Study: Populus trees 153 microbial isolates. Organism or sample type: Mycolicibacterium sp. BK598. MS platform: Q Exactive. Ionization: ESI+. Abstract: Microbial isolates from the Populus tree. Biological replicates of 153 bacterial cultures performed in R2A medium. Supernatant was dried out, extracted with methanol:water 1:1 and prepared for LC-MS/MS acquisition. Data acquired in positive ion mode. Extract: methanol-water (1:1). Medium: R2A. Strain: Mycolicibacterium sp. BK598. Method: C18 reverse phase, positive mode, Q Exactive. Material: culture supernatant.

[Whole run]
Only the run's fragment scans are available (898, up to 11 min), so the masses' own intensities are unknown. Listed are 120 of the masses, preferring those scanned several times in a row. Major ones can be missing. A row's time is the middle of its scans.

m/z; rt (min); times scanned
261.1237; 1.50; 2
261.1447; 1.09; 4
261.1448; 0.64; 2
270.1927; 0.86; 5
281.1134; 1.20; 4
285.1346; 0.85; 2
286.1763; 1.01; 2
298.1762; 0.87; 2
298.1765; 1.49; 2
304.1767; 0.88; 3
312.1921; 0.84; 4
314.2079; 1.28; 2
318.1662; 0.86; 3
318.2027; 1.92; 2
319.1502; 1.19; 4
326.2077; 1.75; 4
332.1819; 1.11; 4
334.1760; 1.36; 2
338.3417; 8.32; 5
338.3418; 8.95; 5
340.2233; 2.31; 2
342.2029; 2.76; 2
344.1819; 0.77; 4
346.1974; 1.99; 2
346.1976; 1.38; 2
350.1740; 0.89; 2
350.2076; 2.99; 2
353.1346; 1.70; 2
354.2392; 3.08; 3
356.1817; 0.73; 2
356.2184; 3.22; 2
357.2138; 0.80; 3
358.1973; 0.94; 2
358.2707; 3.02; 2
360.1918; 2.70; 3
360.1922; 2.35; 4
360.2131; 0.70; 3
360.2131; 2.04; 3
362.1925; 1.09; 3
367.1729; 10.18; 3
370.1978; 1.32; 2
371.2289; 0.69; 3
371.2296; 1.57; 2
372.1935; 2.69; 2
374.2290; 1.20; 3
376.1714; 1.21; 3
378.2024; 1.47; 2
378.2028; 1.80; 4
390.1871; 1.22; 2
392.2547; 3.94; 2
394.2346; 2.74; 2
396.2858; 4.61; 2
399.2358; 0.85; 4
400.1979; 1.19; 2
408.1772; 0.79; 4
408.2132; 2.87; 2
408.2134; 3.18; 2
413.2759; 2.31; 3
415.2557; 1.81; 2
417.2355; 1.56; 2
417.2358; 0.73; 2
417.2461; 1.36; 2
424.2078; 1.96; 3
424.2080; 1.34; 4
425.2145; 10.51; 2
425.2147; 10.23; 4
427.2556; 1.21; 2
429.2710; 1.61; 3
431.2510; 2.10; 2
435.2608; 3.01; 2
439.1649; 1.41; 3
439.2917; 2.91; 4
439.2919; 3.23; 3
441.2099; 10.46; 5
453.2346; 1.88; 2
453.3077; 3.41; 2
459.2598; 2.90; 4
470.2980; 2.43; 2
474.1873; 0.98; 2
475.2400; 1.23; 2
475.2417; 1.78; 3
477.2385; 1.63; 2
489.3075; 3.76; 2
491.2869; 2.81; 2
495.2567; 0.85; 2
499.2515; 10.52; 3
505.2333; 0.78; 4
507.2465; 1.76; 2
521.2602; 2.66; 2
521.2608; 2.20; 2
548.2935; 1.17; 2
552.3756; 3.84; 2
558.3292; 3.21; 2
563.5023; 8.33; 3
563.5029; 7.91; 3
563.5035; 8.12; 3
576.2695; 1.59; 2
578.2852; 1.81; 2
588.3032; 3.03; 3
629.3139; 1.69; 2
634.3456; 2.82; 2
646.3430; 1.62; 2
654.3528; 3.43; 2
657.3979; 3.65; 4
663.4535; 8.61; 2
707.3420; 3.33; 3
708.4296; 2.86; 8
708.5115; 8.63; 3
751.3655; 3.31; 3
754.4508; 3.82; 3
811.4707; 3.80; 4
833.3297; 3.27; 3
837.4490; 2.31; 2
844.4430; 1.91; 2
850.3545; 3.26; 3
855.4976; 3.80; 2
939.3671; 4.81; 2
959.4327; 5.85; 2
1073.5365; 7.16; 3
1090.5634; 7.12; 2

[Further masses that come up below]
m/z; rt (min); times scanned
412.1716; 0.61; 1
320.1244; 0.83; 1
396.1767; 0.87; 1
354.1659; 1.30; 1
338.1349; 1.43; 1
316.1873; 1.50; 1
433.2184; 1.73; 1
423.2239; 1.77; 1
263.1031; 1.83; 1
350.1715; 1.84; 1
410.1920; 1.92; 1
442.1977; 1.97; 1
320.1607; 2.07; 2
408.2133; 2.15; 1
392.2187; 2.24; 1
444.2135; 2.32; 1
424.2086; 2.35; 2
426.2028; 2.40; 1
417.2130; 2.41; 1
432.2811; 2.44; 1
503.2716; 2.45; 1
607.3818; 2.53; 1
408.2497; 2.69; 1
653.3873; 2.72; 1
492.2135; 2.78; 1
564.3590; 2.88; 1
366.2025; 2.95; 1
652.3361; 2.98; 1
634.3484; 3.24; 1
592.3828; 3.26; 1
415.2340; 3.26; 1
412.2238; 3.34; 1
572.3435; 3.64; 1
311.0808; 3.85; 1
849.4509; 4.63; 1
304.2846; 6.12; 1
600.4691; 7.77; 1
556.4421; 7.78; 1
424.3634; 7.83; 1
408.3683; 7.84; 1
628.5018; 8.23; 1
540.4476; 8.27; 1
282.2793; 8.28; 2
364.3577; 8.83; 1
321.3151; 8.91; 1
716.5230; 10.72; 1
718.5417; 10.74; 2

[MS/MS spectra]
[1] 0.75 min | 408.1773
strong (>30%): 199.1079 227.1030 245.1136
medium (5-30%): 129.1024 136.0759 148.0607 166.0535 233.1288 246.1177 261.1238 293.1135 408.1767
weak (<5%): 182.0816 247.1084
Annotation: Tentatively Pro-Glu-Tyr, O=C(O)CCC(NC(=O)C1CCCN1)C(=O)NC(Cc1ccc(O)cc1)C(=O)O or a related isomer (C19H25N3O7, [M+H]+).
Annotated peaks: 408.1767 = precursor; 293.1135 = C14H17N2O5+; 261.1238 = C14H17N2O3+; 247.1084 = C13H15N2O3+; 245.1136 = C10H17N2O5+; 233.1288 = C13H17N2O2+; 227.1030 = C10H15N2O4+; 199.1079 = C9H15N2O3+; 182.0816 = C9H12NO3+; 148.0607 = C5H10NO4+; 136.0759 = C8H10NO+
Chance of each structure for C19H25N3O7 [M+H]+: 0.30 Pro-Glu-Tyr, O=C(O)CCC(NC(=O)C1CCCN1)C(=O)NC(Cc1ccc(O)cc1)C(=O)O; 0.70 not listed

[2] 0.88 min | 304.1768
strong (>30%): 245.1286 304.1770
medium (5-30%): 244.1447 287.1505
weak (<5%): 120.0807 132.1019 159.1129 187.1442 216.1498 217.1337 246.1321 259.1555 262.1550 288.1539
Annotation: Tentatively N=C(N)NCCCC1NC(=O)C(Cc2ccccc2)NC1=O or a related isomer (C15H21N5O2, [M+H]+).
Annotated peaks: 304.1770 = precursor; 287.1505 = C15H19N4O2+; 245.1286 = C14H17N2O2+; 244.1447 = C14H18N3O+; 217.1337 = C13H17N2O+; 187.1442 = C9H19N2O2+

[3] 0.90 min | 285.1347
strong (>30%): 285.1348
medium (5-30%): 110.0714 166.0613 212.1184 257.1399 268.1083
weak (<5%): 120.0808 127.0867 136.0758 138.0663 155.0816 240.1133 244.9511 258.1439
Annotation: Tentatively CYCLO(-HIS-PHE), O=C1NC(Cc2cnc[nH]2)C(=O)NC1Cc1ccccc1 or a related isomer (C15H16N4O2, [M+H]+).
Annotated peaks: 285.1348 = precursor; 268.1083 = C15H14N3O2+; 257.1399 = C14H17N4O+; 240.1133 = C14H14N3O+; 212.1184 = C13H14N3+; 166.0613 = C7H8N3O2+; 155.0816 = C7H11N2O2+; 138.0663 = C6H8N3O+; 136.0758 = C8H10NO+; 127.0867 = C6H11N2O+; 110.0714 = C5H8N3+

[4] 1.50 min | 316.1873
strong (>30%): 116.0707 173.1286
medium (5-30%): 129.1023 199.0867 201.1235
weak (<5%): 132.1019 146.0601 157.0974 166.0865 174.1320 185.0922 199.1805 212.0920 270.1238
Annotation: Tentatively Leu-Ser-Pro, CC(C)CC(N)C(=O)NC(CO)C(=O)N1CCCC1C(=O)O or a related isomer (C14H25N3O5, [M+H]+).
Annotated peaks: 201.1235 = C9H17N2O3+; 199.0867 = C12H11N2O+; 173.1286 = C8H17N2O2+; 116.0707 = C5H10NO2+

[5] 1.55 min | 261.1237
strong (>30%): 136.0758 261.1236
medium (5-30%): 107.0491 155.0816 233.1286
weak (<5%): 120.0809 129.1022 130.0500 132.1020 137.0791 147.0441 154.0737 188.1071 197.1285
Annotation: Tentative: cyclo(tyrosyl-prolyl) (C14H16N2O3, [M+H]+), c1cc(CC2N=C(O)C3CCCN3C2=O)ccc1O, or a close isomer.
Annotated peaks: 261.1236 = precursor; 233.1286 = C13H17N2O2+; 188.1071 = C12H14NO+; 155.0816 = C7H11N2O2+; 147.0441 = C9H7O2+; 136.0758 = C8H10NO+; 107.0491 = C7H7O+

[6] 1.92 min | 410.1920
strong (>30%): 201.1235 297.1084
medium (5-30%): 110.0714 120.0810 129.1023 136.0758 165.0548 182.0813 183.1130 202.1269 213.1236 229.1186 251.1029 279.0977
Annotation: Tentatively Ile-Asp-Tyr, CCC(C)C(N)C(=O)NC(CC(=O)O)C(=O)NC(Cc1ccc(O)cc1)C(=O)O or a related isomer (C19H27N3O7, [M+H]+).
Annotated peaks: 297.1084 = C13H17N2O6+; 279.0977 = C13H15N2O5+; 251.1029 = C12H15N2O4+; 229.1186 = C10H17N2O4+; 213.1236 = C10H17N2O3+; 201.1235 = C9H17N2O3+; 183.1130 = C9H15N2O2+; 182.0813 = C9H12NO3+; 165.0548 = C9H9O3+; 136.0758 = C8H10NO+; 110.0714 = C5H8N3+

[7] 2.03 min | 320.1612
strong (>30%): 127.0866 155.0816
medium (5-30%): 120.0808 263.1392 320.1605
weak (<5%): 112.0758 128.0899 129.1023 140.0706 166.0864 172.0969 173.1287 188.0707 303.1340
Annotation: [M+H]+ of C16H21N3O4; probably Gly-Pro-Phe, NCC(=O)N1CCCC1C(=O)NC(Cc1ccccc1)C(=O)O or a near isomer.
Annotated peaks: 320.1605 = precursor; 303.1340 = C16H19N2O4+; 263.1392 = C14H19N2O3+; 172.0969 = C8H14NO3+; 166.0864 = C9H12NO2+; 155.0816 = C7H11N2O2+; 127.0866 = C6H11N2O+; 112.0758 = C6H10NO+

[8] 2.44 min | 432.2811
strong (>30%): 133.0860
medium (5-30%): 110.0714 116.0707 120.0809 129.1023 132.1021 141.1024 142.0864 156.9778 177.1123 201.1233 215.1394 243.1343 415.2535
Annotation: [M+NH4]+ of C18H38O10; probably Nonaethylene glycol, OCCOCCOCCOCCOCCOCCOCCOCCOCCO or a near isomer.
Annotated peaks: 415.2535 = C18H39O10+; 177.1123 = C8H17O4+; 133.0860 = C6H13O3+
Chance of each structure for C18H38O10 [M+NH4]+: 0.35 Nonaethylene glycol, OCCOCCOCCOCCOCCOCCOCCOCCOCCO; 0.65 not listed

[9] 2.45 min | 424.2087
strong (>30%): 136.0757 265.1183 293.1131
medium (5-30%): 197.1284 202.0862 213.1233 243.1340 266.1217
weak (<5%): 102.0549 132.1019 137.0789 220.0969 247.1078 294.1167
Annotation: Tentatively Tyr-Leu-Glu, CC(C)CC(NC(=O)C(N)Cc1ccc(O)cc1)C(=O)NC(CCC(=O)O)C(=O)O or a related isomer (C20H29N3O7, [M+H]+).
Annotated peaks: 293.1131 = C14H17N2O5+; 265.1183 = C13H17N2O4+; 247.1078 = C13H15N2O3+; 243.1340 = C11H19N2O4+; 213.1233 = C10H17N2O3+; 202.0862 = C12H12NO2+; 197.1284 = C10H17N2O2+; 136.0757 = C8H10NO+; 132.1019 = C6H14NO2+

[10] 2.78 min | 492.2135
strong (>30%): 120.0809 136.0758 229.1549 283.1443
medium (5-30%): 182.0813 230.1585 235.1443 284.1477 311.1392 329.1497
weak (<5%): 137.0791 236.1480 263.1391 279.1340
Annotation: Tentatively Tyr-Phe-Tyr, NC(Cc1ccc(O)cc1)C(=O)NC(Cc1ccccc1)C(=O)NC(Cc1ccc(O)cc1)C(=O)O or a related isomer (C27H29N3O6, [M+H]+).
Annotated peaks: 329.1497 = C18H21N2O4+; 311.1392 = C18H19N2O3+; 283.1443 = C17H19N2O2+; 263.1391 = C14H19N2O3+; 235.1443 = C13H19N2O2+; 229.1549 = C11H21N2O3+; 182.0813 = C9H12NO3+; 136.0758 = C8H10NO+
Chance of each structure for C27H29N3O6 [M+H]+: 0.27 Tyr-Phe-Tyr, NC(Cc1ccc(O)cc1)C(=O)NC(Cc1ccccc1)C(=O)NC(Cc1ccc(O)cc1)C(=O)O; 0.09 Phe-Tyr-Tyr, NC(Cc1ccccc1)C(=O)NC(Cc1ccc(O)cc1)C(=O)NC(Cc1ccc(O)cc1)C(=O)O; 0.64 not listed

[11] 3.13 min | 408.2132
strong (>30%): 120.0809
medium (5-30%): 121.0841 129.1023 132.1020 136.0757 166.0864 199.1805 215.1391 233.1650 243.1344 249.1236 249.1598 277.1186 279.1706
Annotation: Tentatively Glu-Leu-Phe, CC(C)CC(NC(=O)C(N)CCC(=O)O)C(=O)NC(Cc1ccccc1)C(=O)O or a related isomer (C20H29N3O6, [M+H]+).
Annotated peaks: 279.1706 = C15H23N2O3+; 277.1186 = C14H17N2O4+; 249.1598 = C14H21N2O2+; 249.1236 = C13H17N2O3+; 243.1344 = C11H19N2O4+; 233.1650 = C14H21N2O+; 215.1391 = C10H19N2O3+; 199.1805 = C11H23N2O+; 166.0864 = C9H12NO2+; 136.0757 = C8H10NO+; 132.1020 = C6H14NO2+

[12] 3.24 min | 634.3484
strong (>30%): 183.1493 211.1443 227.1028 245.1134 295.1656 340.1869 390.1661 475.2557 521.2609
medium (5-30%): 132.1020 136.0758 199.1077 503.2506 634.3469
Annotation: Tentatively CCC(C)C(NC(=O)C(Cc1ccc(O)cc1)NC(=O)C(CC(C)C)NC(=O)C1CCCN1C(=O)C(N)CCC(=O)O)C(=O)O or a related isomer (C31H47N5O9, [M+H]+).
Annotated peaks: 634.3469 = precursor; 521.2609 = C25H37N4O8+; 503.2506 = C25H35N4O7+; 475.2557 = C24H35N4O6+; 390.1661 = C19H24N3O6+; 340.1869 = C16H26N3O5+; 295.1656 = C15H23N2O4+; 245.1134 = C10H17N2O5+; 227.1028 = C10H15N2O4+; 211.1443 = C11H19N2O2+; 199.1077 = C9H15N2O3+; 183.1493 = C10H19N2O+; 136.0758 = C8H10NO+; 132.1020 = C6H14NO2+

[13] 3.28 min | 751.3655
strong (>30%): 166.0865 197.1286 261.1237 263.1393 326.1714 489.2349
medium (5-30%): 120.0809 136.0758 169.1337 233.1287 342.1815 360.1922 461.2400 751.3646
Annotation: [M+H]+ of C38H50N6O10; probably CC(C)C(NC(=O)C1CCCN1C(=O)C(N)Cc1ccc(O)cc1)C(=O)NC(CCC(=O)O)C(=O)N1CCCC1C(=O)NC(Cc1ccccc1)C(=O)O or a near isomer. Likely class: Carboxylic acids and derivatives.
Annotated peaks: 751.3646 = precursor; 489.2349 = C24H33N4O7+; 360.1922 = C19H26N3O4+; 342.1815 = C19H24N3O3+; 326.1714 = C15H24N3O5+; 263.1393 = C14H19N2O3+; 261.1237 = C14H17N2O3+; 233.1287 = C13H17N2O2+; 197.1286 = C10H17N2O2+; 169.1337 = C9H17N2O+; 166.0865 = C9H12NO2+; 136.0758 = C8H10NO+

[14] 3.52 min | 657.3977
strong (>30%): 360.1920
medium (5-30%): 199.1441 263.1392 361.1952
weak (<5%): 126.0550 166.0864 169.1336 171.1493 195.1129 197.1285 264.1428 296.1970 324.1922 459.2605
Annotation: [M+H]+ of C34H52N6O7; probably CC(C)C(N)C(=O)NC(C(=O)NC(C(=O)N1CCCC1C(=O)N1CCCC1C(=O)NC(Cc1ccccc1)C(=O)O)C(C)C)C(C)C or a near isomer.
Annotated peaks: 360.1920 = C19H26N3O4+; 263.1392 = C14H19N2O3+; 199.1441 = C10H19N2O2+; 197.1285 = C10H17N2O2+

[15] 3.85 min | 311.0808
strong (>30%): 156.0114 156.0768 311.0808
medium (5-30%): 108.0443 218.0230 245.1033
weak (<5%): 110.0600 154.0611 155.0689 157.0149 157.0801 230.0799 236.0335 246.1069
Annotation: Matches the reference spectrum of Sulfadimethoxine. Formula C12H14N4O4S, ion [M+H]+, structure COc1cc(NS(=O)(=O)c2ccc(N)cc2)nc(OC)n1.
Annotated peaks: 311.0808 = precursor; 245.1033 = C12H13N4O2+; 218.0230 = C6H8N3O4S+ (*S(=O)(=O)Nc1cc(OC)nc(OC)n1); 156.0768 = C6H10N3O2+ (*Nc1cc(OC)nc(OC)n1); 156.0114 = C6H6NO2S+ (*S(=O)(=O)c1ccc(N)cc1); 108.0443 = C6H6NO+

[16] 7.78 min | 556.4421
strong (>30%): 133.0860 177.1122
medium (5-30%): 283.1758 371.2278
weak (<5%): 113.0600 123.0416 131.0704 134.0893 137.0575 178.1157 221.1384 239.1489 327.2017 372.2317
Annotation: Tentatively Octaethylene glycol monododecyl ether, CCCCCCCCCCCCOCCOCCOCCOCCOCCOCCOCCOCCO or a related isomer (C28H58O9, [M+NH4]+).
Annotated peaks: 371.2278 = C16H35O9+; 327.2017 = C14H31O8+; 283.1758 = C12H27O7+; 177.1122 = C8H17O4+; 133.0860 = C6H13O3+

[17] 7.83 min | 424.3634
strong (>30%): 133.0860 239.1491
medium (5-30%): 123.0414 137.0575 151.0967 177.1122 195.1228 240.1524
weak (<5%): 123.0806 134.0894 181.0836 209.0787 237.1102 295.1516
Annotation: [M+NH4]+ of C22H46O6; probably Laureth-5, CCCCCCCCCCCCOCCOCCOCCOCCOCCO or a near isomer.
Annotated peaks: 239.1491 = C10H23O6+; 195.1228 = C8H19O5+; 151.0967 = C6H15O4+; 123.0806 = C8H11O+
Chance of each structure for C22H46O6 [M+NH4]+: 0.44 Laureth-5, CCCCCCCCCCCCOCCOCCOCCOCCOCCO; 0.17 CCCCCCCCCCC(C)OCCOCCOCCOCCOCCO; 0.04 CCCCCCCCCC(CC)OCCOCCOCCOCCOCCO; 0.03 CCCCCCCC(CCCC)OCCOCCOCCOCCOCCO; 0.32 not listed

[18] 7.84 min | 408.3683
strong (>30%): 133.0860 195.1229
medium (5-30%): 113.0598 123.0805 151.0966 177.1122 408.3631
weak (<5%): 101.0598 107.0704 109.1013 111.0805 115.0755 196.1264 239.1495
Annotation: Tentatively 2-[2-[2-(2-tetradecoxyethoxy)ethoxy]ethoxy]ethanol, CCCCCCCCCCCCCCOCCOCCOCCOCCO or a related isomer (C22H46O5, [M+NH4]+).
Annotated peaks: 195.1229 = C8H19O5+; 151.0966 = C6H15O4+; 123.0805 = C8H11O+; 113.0598 = C6H9O2+

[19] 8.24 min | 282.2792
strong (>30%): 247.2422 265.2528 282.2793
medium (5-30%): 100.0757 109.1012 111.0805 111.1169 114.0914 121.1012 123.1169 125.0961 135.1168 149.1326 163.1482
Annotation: A weak lead: FA 18:1 amide, C18H35NO, [M+H]+.
Annotated peaks: 282.2793 = precursor; 265.2528 = C18H33O+; 247.2422 = C18H31+; 149.1326 = C11H17+; 135.1168 = C10H15+; 125.0961 = C8H13O+; 123.1169 = C9H15+; 121.1012 = C9H13+; 114.0914 = C6H12NO+; 111.1169 = C8H15+; 111.0805 = C7H11O+; 109.1012 = C8H13+; 100.0757 = C5H10NO+

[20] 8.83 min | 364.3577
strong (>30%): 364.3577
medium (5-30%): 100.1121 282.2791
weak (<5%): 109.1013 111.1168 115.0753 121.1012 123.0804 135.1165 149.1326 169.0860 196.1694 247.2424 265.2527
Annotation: A weak lead: FA 18:1 amide of cyclohexylamine, C24H45NO, [M+H]+.
Annotated peaks: 364.3577 = precursor; 282.2791 = C18H36NO+; 265.2527 = C18H33O+; 247.2424 = C18H31+; 196.1694 = C12H22NO+; 149.1326 = C11H17+; 135.1165 = C10H15+; 123.0804 = C8H11O+; 121.1012 = C9H13+; 111.1168 = C8H15+; 109.1013 = C8H13+; 100.1121 = C6H14N+

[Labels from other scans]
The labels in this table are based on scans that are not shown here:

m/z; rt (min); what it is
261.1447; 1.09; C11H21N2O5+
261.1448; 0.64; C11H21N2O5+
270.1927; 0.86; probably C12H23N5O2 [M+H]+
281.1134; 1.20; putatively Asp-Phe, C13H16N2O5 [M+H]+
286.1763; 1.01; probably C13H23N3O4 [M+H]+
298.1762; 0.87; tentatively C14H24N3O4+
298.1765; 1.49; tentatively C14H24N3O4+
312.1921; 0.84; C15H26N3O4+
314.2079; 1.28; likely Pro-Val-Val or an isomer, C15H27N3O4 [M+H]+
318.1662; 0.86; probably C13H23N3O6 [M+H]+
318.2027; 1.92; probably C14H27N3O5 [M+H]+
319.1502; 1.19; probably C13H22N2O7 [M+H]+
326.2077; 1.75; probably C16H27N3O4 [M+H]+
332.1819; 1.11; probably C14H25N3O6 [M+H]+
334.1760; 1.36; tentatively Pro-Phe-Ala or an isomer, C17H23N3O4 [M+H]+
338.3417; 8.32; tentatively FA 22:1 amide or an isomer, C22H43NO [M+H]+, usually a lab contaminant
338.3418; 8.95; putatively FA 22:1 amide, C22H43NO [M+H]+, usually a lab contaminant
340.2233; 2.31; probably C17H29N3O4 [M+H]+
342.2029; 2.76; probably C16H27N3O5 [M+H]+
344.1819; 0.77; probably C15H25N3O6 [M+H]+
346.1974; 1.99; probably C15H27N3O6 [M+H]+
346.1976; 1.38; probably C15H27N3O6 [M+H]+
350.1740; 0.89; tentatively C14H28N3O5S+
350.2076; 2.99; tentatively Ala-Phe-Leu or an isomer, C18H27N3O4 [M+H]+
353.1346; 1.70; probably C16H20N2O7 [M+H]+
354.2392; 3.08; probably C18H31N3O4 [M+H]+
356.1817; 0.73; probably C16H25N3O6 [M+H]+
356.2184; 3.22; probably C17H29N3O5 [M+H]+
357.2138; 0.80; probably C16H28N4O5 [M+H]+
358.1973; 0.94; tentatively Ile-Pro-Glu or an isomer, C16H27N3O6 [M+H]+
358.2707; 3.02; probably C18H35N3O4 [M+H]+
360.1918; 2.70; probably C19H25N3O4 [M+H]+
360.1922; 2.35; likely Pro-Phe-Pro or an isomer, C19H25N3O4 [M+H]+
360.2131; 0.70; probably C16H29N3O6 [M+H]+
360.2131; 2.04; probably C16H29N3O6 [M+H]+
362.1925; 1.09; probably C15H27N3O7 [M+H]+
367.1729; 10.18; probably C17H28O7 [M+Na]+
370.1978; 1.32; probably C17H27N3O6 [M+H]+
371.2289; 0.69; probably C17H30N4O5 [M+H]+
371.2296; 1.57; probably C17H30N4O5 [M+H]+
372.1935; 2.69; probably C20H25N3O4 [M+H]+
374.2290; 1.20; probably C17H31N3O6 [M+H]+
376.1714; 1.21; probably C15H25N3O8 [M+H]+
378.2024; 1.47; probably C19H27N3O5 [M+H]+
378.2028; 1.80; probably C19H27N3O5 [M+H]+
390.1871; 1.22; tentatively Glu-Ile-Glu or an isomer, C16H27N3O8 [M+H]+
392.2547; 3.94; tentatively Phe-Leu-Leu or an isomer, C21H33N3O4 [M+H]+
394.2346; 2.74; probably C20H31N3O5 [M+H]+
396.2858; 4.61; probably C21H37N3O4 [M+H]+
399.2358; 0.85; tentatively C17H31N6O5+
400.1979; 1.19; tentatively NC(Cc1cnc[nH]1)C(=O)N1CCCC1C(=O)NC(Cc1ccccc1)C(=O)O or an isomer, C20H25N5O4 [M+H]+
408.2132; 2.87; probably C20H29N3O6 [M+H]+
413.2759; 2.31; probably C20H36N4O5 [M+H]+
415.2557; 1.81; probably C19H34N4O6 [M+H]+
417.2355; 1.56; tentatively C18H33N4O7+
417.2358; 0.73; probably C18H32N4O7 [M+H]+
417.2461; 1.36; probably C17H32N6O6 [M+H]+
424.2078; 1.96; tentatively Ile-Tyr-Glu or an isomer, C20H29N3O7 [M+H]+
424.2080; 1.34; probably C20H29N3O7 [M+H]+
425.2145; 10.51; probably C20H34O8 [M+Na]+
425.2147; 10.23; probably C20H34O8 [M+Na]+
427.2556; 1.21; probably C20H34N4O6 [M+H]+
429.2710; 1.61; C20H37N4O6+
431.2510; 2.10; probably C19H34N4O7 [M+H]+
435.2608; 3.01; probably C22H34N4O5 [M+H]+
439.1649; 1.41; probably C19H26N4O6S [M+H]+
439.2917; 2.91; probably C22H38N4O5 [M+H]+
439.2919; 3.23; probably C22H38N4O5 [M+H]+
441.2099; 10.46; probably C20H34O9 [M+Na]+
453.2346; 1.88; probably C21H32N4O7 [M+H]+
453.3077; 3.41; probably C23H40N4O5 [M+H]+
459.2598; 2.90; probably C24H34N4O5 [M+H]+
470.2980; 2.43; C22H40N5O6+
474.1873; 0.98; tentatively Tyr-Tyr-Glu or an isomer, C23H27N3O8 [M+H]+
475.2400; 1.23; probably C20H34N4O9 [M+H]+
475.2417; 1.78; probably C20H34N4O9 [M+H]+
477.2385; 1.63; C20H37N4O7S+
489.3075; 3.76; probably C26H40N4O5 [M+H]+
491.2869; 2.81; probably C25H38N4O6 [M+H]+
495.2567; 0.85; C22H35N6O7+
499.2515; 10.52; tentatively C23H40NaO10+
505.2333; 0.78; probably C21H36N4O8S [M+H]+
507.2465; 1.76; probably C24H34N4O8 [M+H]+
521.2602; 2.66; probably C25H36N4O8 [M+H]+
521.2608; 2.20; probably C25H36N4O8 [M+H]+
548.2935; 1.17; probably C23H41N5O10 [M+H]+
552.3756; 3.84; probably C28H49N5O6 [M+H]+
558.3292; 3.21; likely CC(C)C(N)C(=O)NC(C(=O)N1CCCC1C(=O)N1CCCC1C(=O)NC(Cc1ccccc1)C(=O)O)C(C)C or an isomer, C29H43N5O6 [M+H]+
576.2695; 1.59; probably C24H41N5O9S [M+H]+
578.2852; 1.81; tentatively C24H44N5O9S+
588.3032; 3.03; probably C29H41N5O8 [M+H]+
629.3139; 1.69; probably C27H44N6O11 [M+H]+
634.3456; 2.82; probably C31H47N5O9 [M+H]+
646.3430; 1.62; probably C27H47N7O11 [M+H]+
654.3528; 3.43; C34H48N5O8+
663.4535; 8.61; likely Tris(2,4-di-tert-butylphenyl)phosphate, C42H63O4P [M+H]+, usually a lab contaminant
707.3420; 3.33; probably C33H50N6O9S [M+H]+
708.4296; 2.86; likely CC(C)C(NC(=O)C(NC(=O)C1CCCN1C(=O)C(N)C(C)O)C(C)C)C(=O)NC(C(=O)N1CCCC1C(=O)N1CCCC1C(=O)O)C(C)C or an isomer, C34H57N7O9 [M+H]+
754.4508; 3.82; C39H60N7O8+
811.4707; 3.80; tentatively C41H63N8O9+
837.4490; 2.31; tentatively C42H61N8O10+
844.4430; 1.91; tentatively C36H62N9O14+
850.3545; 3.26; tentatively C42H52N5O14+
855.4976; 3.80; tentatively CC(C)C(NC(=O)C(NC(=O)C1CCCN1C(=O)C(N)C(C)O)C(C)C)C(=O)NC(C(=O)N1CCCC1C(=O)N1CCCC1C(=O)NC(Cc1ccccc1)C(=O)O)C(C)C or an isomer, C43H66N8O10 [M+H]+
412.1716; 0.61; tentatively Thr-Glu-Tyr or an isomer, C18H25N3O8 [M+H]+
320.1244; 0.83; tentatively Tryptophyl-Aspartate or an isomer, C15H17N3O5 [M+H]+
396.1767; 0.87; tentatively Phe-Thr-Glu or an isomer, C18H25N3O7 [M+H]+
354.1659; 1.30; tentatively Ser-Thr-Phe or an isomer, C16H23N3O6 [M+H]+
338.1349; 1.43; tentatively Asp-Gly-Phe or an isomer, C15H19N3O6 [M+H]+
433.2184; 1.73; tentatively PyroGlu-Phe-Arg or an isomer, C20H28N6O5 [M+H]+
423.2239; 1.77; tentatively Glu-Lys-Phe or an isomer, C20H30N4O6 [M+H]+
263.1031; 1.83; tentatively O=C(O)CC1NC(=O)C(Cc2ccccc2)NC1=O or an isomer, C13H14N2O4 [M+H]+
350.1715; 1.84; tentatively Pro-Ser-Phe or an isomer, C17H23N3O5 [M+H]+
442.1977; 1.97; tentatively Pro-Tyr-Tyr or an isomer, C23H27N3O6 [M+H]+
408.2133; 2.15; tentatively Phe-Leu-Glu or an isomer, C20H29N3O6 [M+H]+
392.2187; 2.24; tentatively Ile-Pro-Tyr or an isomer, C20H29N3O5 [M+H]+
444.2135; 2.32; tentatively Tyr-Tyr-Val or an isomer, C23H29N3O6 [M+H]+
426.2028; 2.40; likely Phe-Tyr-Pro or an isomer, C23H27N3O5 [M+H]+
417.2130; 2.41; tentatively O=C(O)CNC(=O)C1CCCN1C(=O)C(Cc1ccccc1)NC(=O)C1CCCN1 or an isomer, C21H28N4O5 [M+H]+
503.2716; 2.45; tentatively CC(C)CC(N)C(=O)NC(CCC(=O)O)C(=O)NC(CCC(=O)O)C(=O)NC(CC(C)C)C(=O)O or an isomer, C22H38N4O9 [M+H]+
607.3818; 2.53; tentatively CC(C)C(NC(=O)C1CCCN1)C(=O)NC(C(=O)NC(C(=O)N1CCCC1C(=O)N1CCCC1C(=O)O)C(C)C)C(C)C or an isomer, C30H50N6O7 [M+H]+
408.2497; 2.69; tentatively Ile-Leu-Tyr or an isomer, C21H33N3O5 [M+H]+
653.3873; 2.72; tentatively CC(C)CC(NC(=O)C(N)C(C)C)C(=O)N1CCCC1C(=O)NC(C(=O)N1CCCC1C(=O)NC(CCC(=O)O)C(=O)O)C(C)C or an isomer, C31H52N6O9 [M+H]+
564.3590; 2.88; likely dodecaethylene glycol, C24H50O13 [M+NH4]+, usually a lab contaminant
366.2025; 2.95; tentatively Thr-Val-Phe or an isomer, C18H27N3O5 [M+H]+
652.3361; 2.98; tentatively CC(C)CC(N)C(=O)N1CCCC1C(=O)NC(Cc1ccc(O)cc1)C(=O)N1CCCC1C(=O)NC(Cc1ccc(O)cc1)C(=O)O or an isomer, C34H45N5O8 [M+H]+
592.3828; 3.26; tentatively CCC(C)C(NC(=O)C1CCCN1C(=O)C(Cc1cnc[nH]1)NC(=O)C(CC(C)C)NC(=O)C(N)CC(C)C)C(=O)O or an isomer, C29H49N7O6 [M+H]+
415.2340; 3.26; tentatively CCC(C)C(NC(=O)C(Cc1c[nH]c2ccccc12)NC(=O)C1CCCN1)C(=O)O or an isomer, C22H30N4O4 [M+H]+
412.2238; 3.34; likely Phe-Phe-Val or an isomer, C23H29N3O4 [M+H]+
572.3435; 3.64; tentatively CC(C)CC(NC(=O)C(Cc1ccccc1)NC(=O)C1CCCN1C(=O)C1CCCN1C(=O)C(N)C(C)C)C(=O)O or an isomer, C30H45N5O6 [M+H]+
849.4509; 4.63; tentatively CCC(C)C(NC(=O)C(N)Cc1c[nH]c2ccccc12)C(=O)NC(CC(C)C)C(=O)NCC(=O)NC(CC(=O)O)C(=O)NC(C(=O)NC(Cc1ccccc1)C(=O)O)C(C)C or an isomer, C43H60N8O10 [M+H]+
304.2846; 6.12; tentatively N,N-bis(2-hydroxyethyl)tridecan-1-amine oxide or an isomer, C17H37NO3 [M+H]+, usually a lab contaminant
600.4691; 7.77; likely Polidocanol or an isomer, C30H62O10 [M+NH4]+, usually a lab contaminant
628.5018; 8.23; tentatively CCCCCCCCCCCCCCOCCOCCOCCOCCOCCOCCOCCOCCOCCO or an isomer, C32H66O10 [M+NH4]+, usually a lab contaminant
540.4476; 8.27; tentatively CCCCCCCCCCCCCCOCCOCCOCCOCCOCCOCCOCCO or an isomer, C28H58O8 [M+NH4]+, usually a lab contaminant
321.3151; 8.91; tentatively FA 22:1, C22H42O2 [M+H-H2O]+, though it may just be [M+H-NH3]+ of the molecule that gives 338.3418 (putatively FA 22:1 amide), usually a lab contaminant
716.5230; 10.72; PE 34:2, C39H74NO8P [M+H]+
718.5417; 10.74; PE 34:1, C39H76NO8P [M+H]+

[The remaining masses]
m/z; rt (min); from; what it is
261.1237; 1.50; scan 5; tentatively cyclo(tyrosyl-prolyl) or an isomer, C14H16N2O3 [M+H]+
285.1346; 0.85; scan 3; tentatively CYCLO(-HIS-PHE) or an isomer, C15H16N4O2 [M+H]+
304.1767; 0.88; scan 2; tentatively N=C(N)NCCCC1NC(=O)C(Cc2ccccc2)NC1=O or an isomer, C15H21N5O2 [M+H]+
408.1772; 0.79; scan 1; tentatively Pro-Glu-Tyr or an isomer, C19H25N3O7 [M+H]+
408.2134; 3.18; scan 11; tentatively Glu-Leu-Phe or an isomer, C20H29N3O6 [M+H]+
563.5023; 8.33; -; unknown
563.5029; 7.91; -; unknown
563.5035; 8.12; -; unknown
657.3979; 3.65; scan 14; likely CC(C)C(N)C(=O)NC(C(=O)NC(C(=O)N1CCCC1C(=O)N1CCCC1C(=O)NC(Cc1ccccc1)C(=O)O)C(C)C)C(C)C or an isomer, C34H52N6O7 [M+H]+
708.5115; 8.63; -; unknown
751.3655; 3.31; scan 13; likely CC(C)C(NC(=O)C1CCCN1C(=O)C(N)Cc1ccc(O)cc1)C(=O)NC(CCC(=O)O)C(=O)N1CCCC1C(=O)NC(Cc1ccccc1)C(=O)O or an isomer, C38H50N6O10 [M+H]+
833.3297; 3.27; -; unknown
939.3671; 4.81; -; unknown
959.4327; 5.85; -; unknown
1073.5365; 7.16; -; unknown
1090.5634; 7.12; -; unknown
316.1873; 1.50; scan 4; tentatively Leu-Ser-Pro or an isomer, C14H25N3O5 [M+H]+
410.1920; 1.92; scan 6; tentatively Ile-Asp-Tyr or an isomer, C19H27N3O7 [M+H]+
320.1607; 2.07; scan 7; likely Gly-Pro-Phe or an isomer, C16H21N3O4 [M+H]+
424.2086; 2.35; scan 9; tentatively Tyr-Leu-Glu or an isomer, C20H29N3O7 [M+H]+
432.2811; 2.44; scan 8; likely Nonaethylene glycol or an isomer, C18H38O10 [M+NH4]+, usually a lab contaminant
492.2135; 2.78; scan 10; tentatively Tyr-Phe-Tyr or an isomer, C27H29N3O6 [M+H]+
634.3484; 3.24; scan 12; tentatively CCC(C)C(NC(=O)C(Cc1ccc(O)cc1)NC(=O)C(CC(C)C)NC(=O)C1CCCN1C(=O)C(N)CCC(=O)O)C(=O)O or an isomer, C31H47N5O9 [M+H]+
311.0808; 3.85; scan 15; putatively Sulfadimethoxine, C12H14N4O4S [M+H]+, often an added standard
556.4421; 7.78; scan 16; tentatively Octaethylene glycol monododecyl ether or an isomer, C28H58O9 [M+NH4]+, usually a lab contaminant
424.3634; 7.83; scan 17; likely Laureth-5 or an isomer, C22H46O6 [M+NH4]+, usually a lab contaminant
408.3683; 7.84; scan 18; tentatively 2-[2-[2-(2-tetradecoxyethoxy)ethoxy]ethoxy]ethanol or an isomer, C22H46O5 [M+NH4]+, usually a lab contaminant
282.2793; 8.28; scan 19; tentatively FA 18:1 amide, C18H35NO [M+H]+, usually a lab contaminant
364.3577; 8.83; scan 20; tentatively FA 18:1 amide of cyclohexylamine, C24H45NO [M+H]+, usually a lab contaminant

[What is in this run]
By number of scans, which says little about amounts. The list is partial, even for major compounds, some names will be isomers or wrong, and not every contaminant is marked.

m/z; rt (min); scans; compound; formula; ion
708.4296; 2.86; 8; likely CC(C)C(NC(=O)C(NC(=O)C1CCCN1C(=O)C(N)C(C)O)C(C)C)C(=O)NC(C(=O)N1CCCC1C(=O)N1CCCC1C(=O)O)C(C)C or an isomer; C34H57N7O9; [M+H]+
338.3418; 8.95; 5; putatively FA 22:1 amide, usually a lab contaminant; C22H43NO; [M+H]+
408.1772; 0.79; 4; tentatively Pro-Glu-Tyr or an isomer; C19H25N3O7; [M+H]+
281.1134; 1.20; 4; putatively Asp-Phe; C13H16N2O5; [M+H]+
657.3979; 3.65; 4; likely CC(C)C(N)C(=O)NC(C(=O)NC(C(=O)N1CCCC1C(=O)N1CCCC1C(=O)NC(Cc1ccccc1)C(=O)O)C(C)C)C(C)C or an isomer; C34H52N6O7; [M+H]+
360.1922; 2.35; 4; likely Pro-Phe-Pro or an isomer; C19H25N3O4; [M+H]+
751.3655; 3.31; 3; likely CC(C)C(NC(=O)C1CCCN1C(=O)C(N)Cc1ccc(O)cc1)C(=O)NC(CCC(=O)O)C(=O)N1CCCC1C(=O)NC(Cc1ccccc1)C(=O)O or an isomer; C38H50N6O10; [M+H]+
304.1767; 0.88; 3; tentatively N=C(N)NCCCC1NC(=O)C(Cc2ccccc2)NC1=O or an isomer; C15H21N5O2; [M+H]+
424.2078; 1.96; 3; tentatively Ile-Tyr-Glu or an isomer; C20H29N3O7; [M+H]+
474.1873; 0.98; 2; tentatively Tyr-Tyr-Glu or an isomer; C23H27N3O8; [M+H]+
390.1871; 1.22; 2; tentatively Glu-Ile-Glu or an isomer; C16H27N3O8; [M+H]+
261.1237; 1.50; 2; tentatively cyclo(tyrosyl-prolyl) or an isomer; C14H16N2O3; [M+H]+
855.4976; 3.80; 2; tentatively CC(C)C(NC(=O)C(NC(=O)C1CCCN1C(=O)C(N)C(C)O)C(C)C)C(=O)NC(C(=O)N1CCCC1C(=O)N1CCCC1C(=O)NC(Cc1ccccc1)C(=O)O)C(C)C or an isomer; C43H66N8O10; [M+H]+
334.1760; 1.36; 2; tentatively Pro-Phe-Ala or an isomer; C17H23N3O4; [M+H]+
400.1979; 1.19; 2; tentatively NC(Cc1cnc[nH]1)C(=O)N1CCCC1C(=O)NC(Cc1ccccc1)C(=O)O or an isomer; C20H25N5O4; [M+H]+
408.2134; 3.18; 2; tentatively Glu-Leu-Phe or an isomer; C20H29N3O6; [M+H]+
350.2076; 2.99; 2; tentatively Ala-Phe-Leu or an isomer; C18H27N3O4; [M+H]+
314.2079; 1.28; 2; likely Pro-Val-Val or an isomer; C15H27N3O4; [M+H]+
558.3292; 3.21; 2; likely CC(C)C(N)C(=O)NC(C(=O)N1CCCC1C(=O)N1CCCC1C(=O)NC(Cc1ccccc1)C(=O)O)C(C)C or an isomer; C29H43N5O6; [M+H]+
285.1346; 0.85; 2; tentatively CYCLO(-HIS-PHE) or an isomer; C15H16N4O2; [M+H]+
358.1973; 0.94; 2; tentatively Ile-Pro-Glu or an isomer; C16H27N3O6; [M+H]+
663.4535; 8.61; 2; likely Tris(2,4-di-tert-butylphenyl)phosphate, usually a lab contaminant; C42H63O4P; [M+H]+
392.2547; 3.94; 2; tentatively Phe-Leu-Leu or an isomer; C21H33N3O4; [M+H]+
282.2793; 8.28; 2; tentatively FA 18:1 amide, usually a lab contaminant; C18H35NO; [M+H]+
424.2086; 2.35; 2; tentatively Tyr-Leu-Glu or an isomer; C20H29N3O7; [M+H]+
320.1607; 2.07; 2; likely Gly-Pro-Phe or an isomer; C16H21N3O4; [M+H]+
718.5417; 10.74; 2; PE 34:1; C39H76NO8P; [M+H]+
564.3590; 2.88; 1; likely dodecaethylene glycol, usually a lab contaminant; C24H50O13; [M+NH4]+
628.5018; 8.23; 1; tentatively CCCCCCCCCCCCCCOCCOCCOCCOCCOCCOCCOCCOCCOCCO or an isomer, usually a lab contaminant; C32H66O10; [M+NH4]+
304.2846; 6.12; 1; tentatively N,N-bis(2-hydroxyethyl)tridecan-1-amine oxide or an isomer, usually a lab contaminant; C17H37NO3; [M+H]+
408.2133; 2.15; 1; tentatively Phe-Leu-Glu or an isomer; C20H29N3O6; [M+H]+
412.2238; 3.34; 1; likely Phe-Phe-Val or an isomer; C23H29N3O4; [M+H]+
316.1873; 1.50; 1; tentatively Leu-Ser-Pro or an isomer; C14H25N3O5; [M+H]+
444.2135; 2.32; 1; tentatively Tyr-Tyr-Val or an isomer; C23H29N3O6; [M+H]+
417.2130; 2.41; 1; tentatively O=C(O)CNC(=O)C1CCCN1C(=O)C(Cc1ccccc1)NC(=O)C1CCCN1 or an isomer; C21H28N4O5; [M+H]+
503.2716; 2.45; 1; tentatively CC(C)CC(N)C(=O)NC(CCC(=O)O)C(=O)NC(CCC(=O)O)C(=O)NC(CC(C)C)C(=O)O or an isomer; C22H38N4O9; [M+H]+
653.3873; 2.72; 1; tentatively CC(C)CC(NC(=O)C(N)C(C)C)C(=O)N1CCCC1C(=O)NC(C(=O)N1CCCC1C(=O)NC(CCC(=O)O)C(=O)O)C(C)C or an isomer; C31H52N6O9; [M+H]+
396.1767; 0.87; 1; tentatively Phe-Thr-Glu or an isomer; C18H25N3O7; [M+H]+
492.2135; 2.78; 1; tentatively Tyr-Phe-Tyr or an isomer; C27H29N3O6; [M+H]+
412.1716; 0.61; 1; tentatively Thr-Glu-Tyr or an isomer; C18H25N3O8; [M+H]+
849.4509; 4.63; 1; tentatively CCC(C)C(NC(=O)C(N)Cc1c[nH]c2ccccc12)C(=O)NC(CC(C)C)C(=O)NCC(=O)NC(CC(=O)O)C(=O)NC(C(=O)NC(Cc1ccccc1)C(=O)O)C(C)C or an isomer; C43H60N8O10; [M+H]+
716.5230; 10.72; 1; PE 34:2; C39H74NO8P; [M+H]+
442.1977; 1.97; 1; tentatively Pro-Tyr-Tyr or an isomer; C23H27N3O6; [M+H]+
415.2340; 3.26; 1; tentatively CCC(C)C(NC(=O)C(Cc1c[nH]c2ccccc12)NC(=O)C1CCCN1)C(=O)O or an isomer; C22H30N4O4; [M+H]+
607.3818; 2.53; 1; tentatively CC(C)C(NC(=O)C1CCCN1)C(=O)NC(C(=O)NC(C(=O)N1CCCC1C(=O)N1CCCC1C(=O)O)C(C)C)C(C)C or an isomer; C30H50N6O7; [M+H]+
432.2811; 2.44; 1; likely Nonaethylene glycol or an isomer, usually a lab contaminant; C18H38O10; [M+NH4]+
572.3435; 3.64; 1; tentatively CC(C)CC(NC(=O)C(Cc1ccccc1)NC(=O)C1CCCN1C(=O)C1CCCN1C(=O)C(N)C(C)C)C(=O)O or an isomer; C30H45N5O6; [M+H]+
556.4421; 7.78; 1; tentatively Octaethylene glycol monododecyl ether or an isomer, usually a lab contaminant; C28H58O9; [M+NH4]+
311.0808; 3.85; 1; putatively Sulfadimethoxine, often an added standard; C12H14N4O4S; [M+H]+
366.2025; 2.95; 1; tentatively Thr-Val-Phe or an isomer; C18H27N3O5; [M+H]+
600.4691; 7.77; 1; likely Polidocanol or an isomer, usually a lab contaminant; C30H62O10; [M+NH4]+
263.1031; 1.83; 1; tentatively O=C(O)CC1NC(=O)C(Cc2ccccc2)NC1=O or an isomer; C13H14N2O4; [M+H]+
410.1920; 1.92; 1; tentatively Ile-Asp-Tyr or an isomer; C19H27N3O7; [M+H]+
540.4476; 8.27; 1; tentatively CCCCCCCCCCCCCCOCCOCCOCCOCCOCCOCCOCCO or an isomer, usually a lab contaminant; C28H58O8; [M+NH4]+
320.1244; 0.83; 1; tentatively Tryptophyl-Aspartate or an isomer; C15H17N3O5; [M+H]+
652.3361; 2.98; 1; tentatively CC(C)CC(N)C(=O)N1CCCC1C(=O)NC(Cc1ccc(O)cc1)C(=O)N1CCCC1C(=O)NC(Cc1ccc(O)cc1)C(=O)O or an isomer; C34H45N5O8; [M+H]+
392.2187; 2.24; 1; tentatively Ile-Pro-Tyr or an isomer; C20H29N3O5; [M+H]+
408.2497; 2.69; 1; tentatively Ile-Leu-Tyr or an isomer; C21H33N3O5; [M+H]+
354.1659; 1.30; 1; tentatively Ser-Thr-Phe or an isomer; C16H23N3O6; [M+H]+
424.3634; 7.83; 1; likely Laureth-5 or an isomer, usually a lab contaminant; C22H46O6; [M+NH4]+
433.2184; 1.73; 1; tentatively PyroGlu-Phe-Arg or an isomer; C20H28N6O5; [M+H]+
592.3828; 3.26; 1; tentatively CCC(C)C(NC(=O)C1CCCN1C(=O)C(Cc1cnc[nH]1)NC(=O)C(CC(C)C)NC(=O)C(N)CC(C)C)C(=O)O or an isomer; C29H49N7O6; [M+H]+
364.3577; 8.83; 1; tentatively FA 18:1 amide of cyclohexylamine, usually a lab contaminant; C24H45NO; [M+H]+
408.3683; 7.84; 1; tentatively 2-[2-[2-(2-tetradecoxyethoxy)ethoxy]ethoxy]ethanol or an isomer, usually a lab contaminant; C22H46O5; [M+NH4]+
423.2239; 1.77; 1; tentatively Glu-Lys-Phe or an isomer; C20H30N4O6; [M+H]+
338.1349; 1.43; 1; tentatively Asp-Gly-Phe or an isomer; C15H19N3O6; [M+H]+
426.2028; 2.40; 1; likely Phe-Tyr-Pro or an isomer; C23H27N3O5; [M+H]+
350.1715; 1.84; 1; tentatively Pro-Ser-Phe or an isomer; C17H23N3O5; [M+H]+
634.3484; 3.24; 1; tentatively CCC(C)C(NC(=O)C(Cc1ccc(O)cc1)NC(=O)C(CC(C)C)NC(=O)C1CCCN1C(=O)C(N)CCC(=O)O)C(=O)O or an isomer; C31H47N5O9; [M+H]+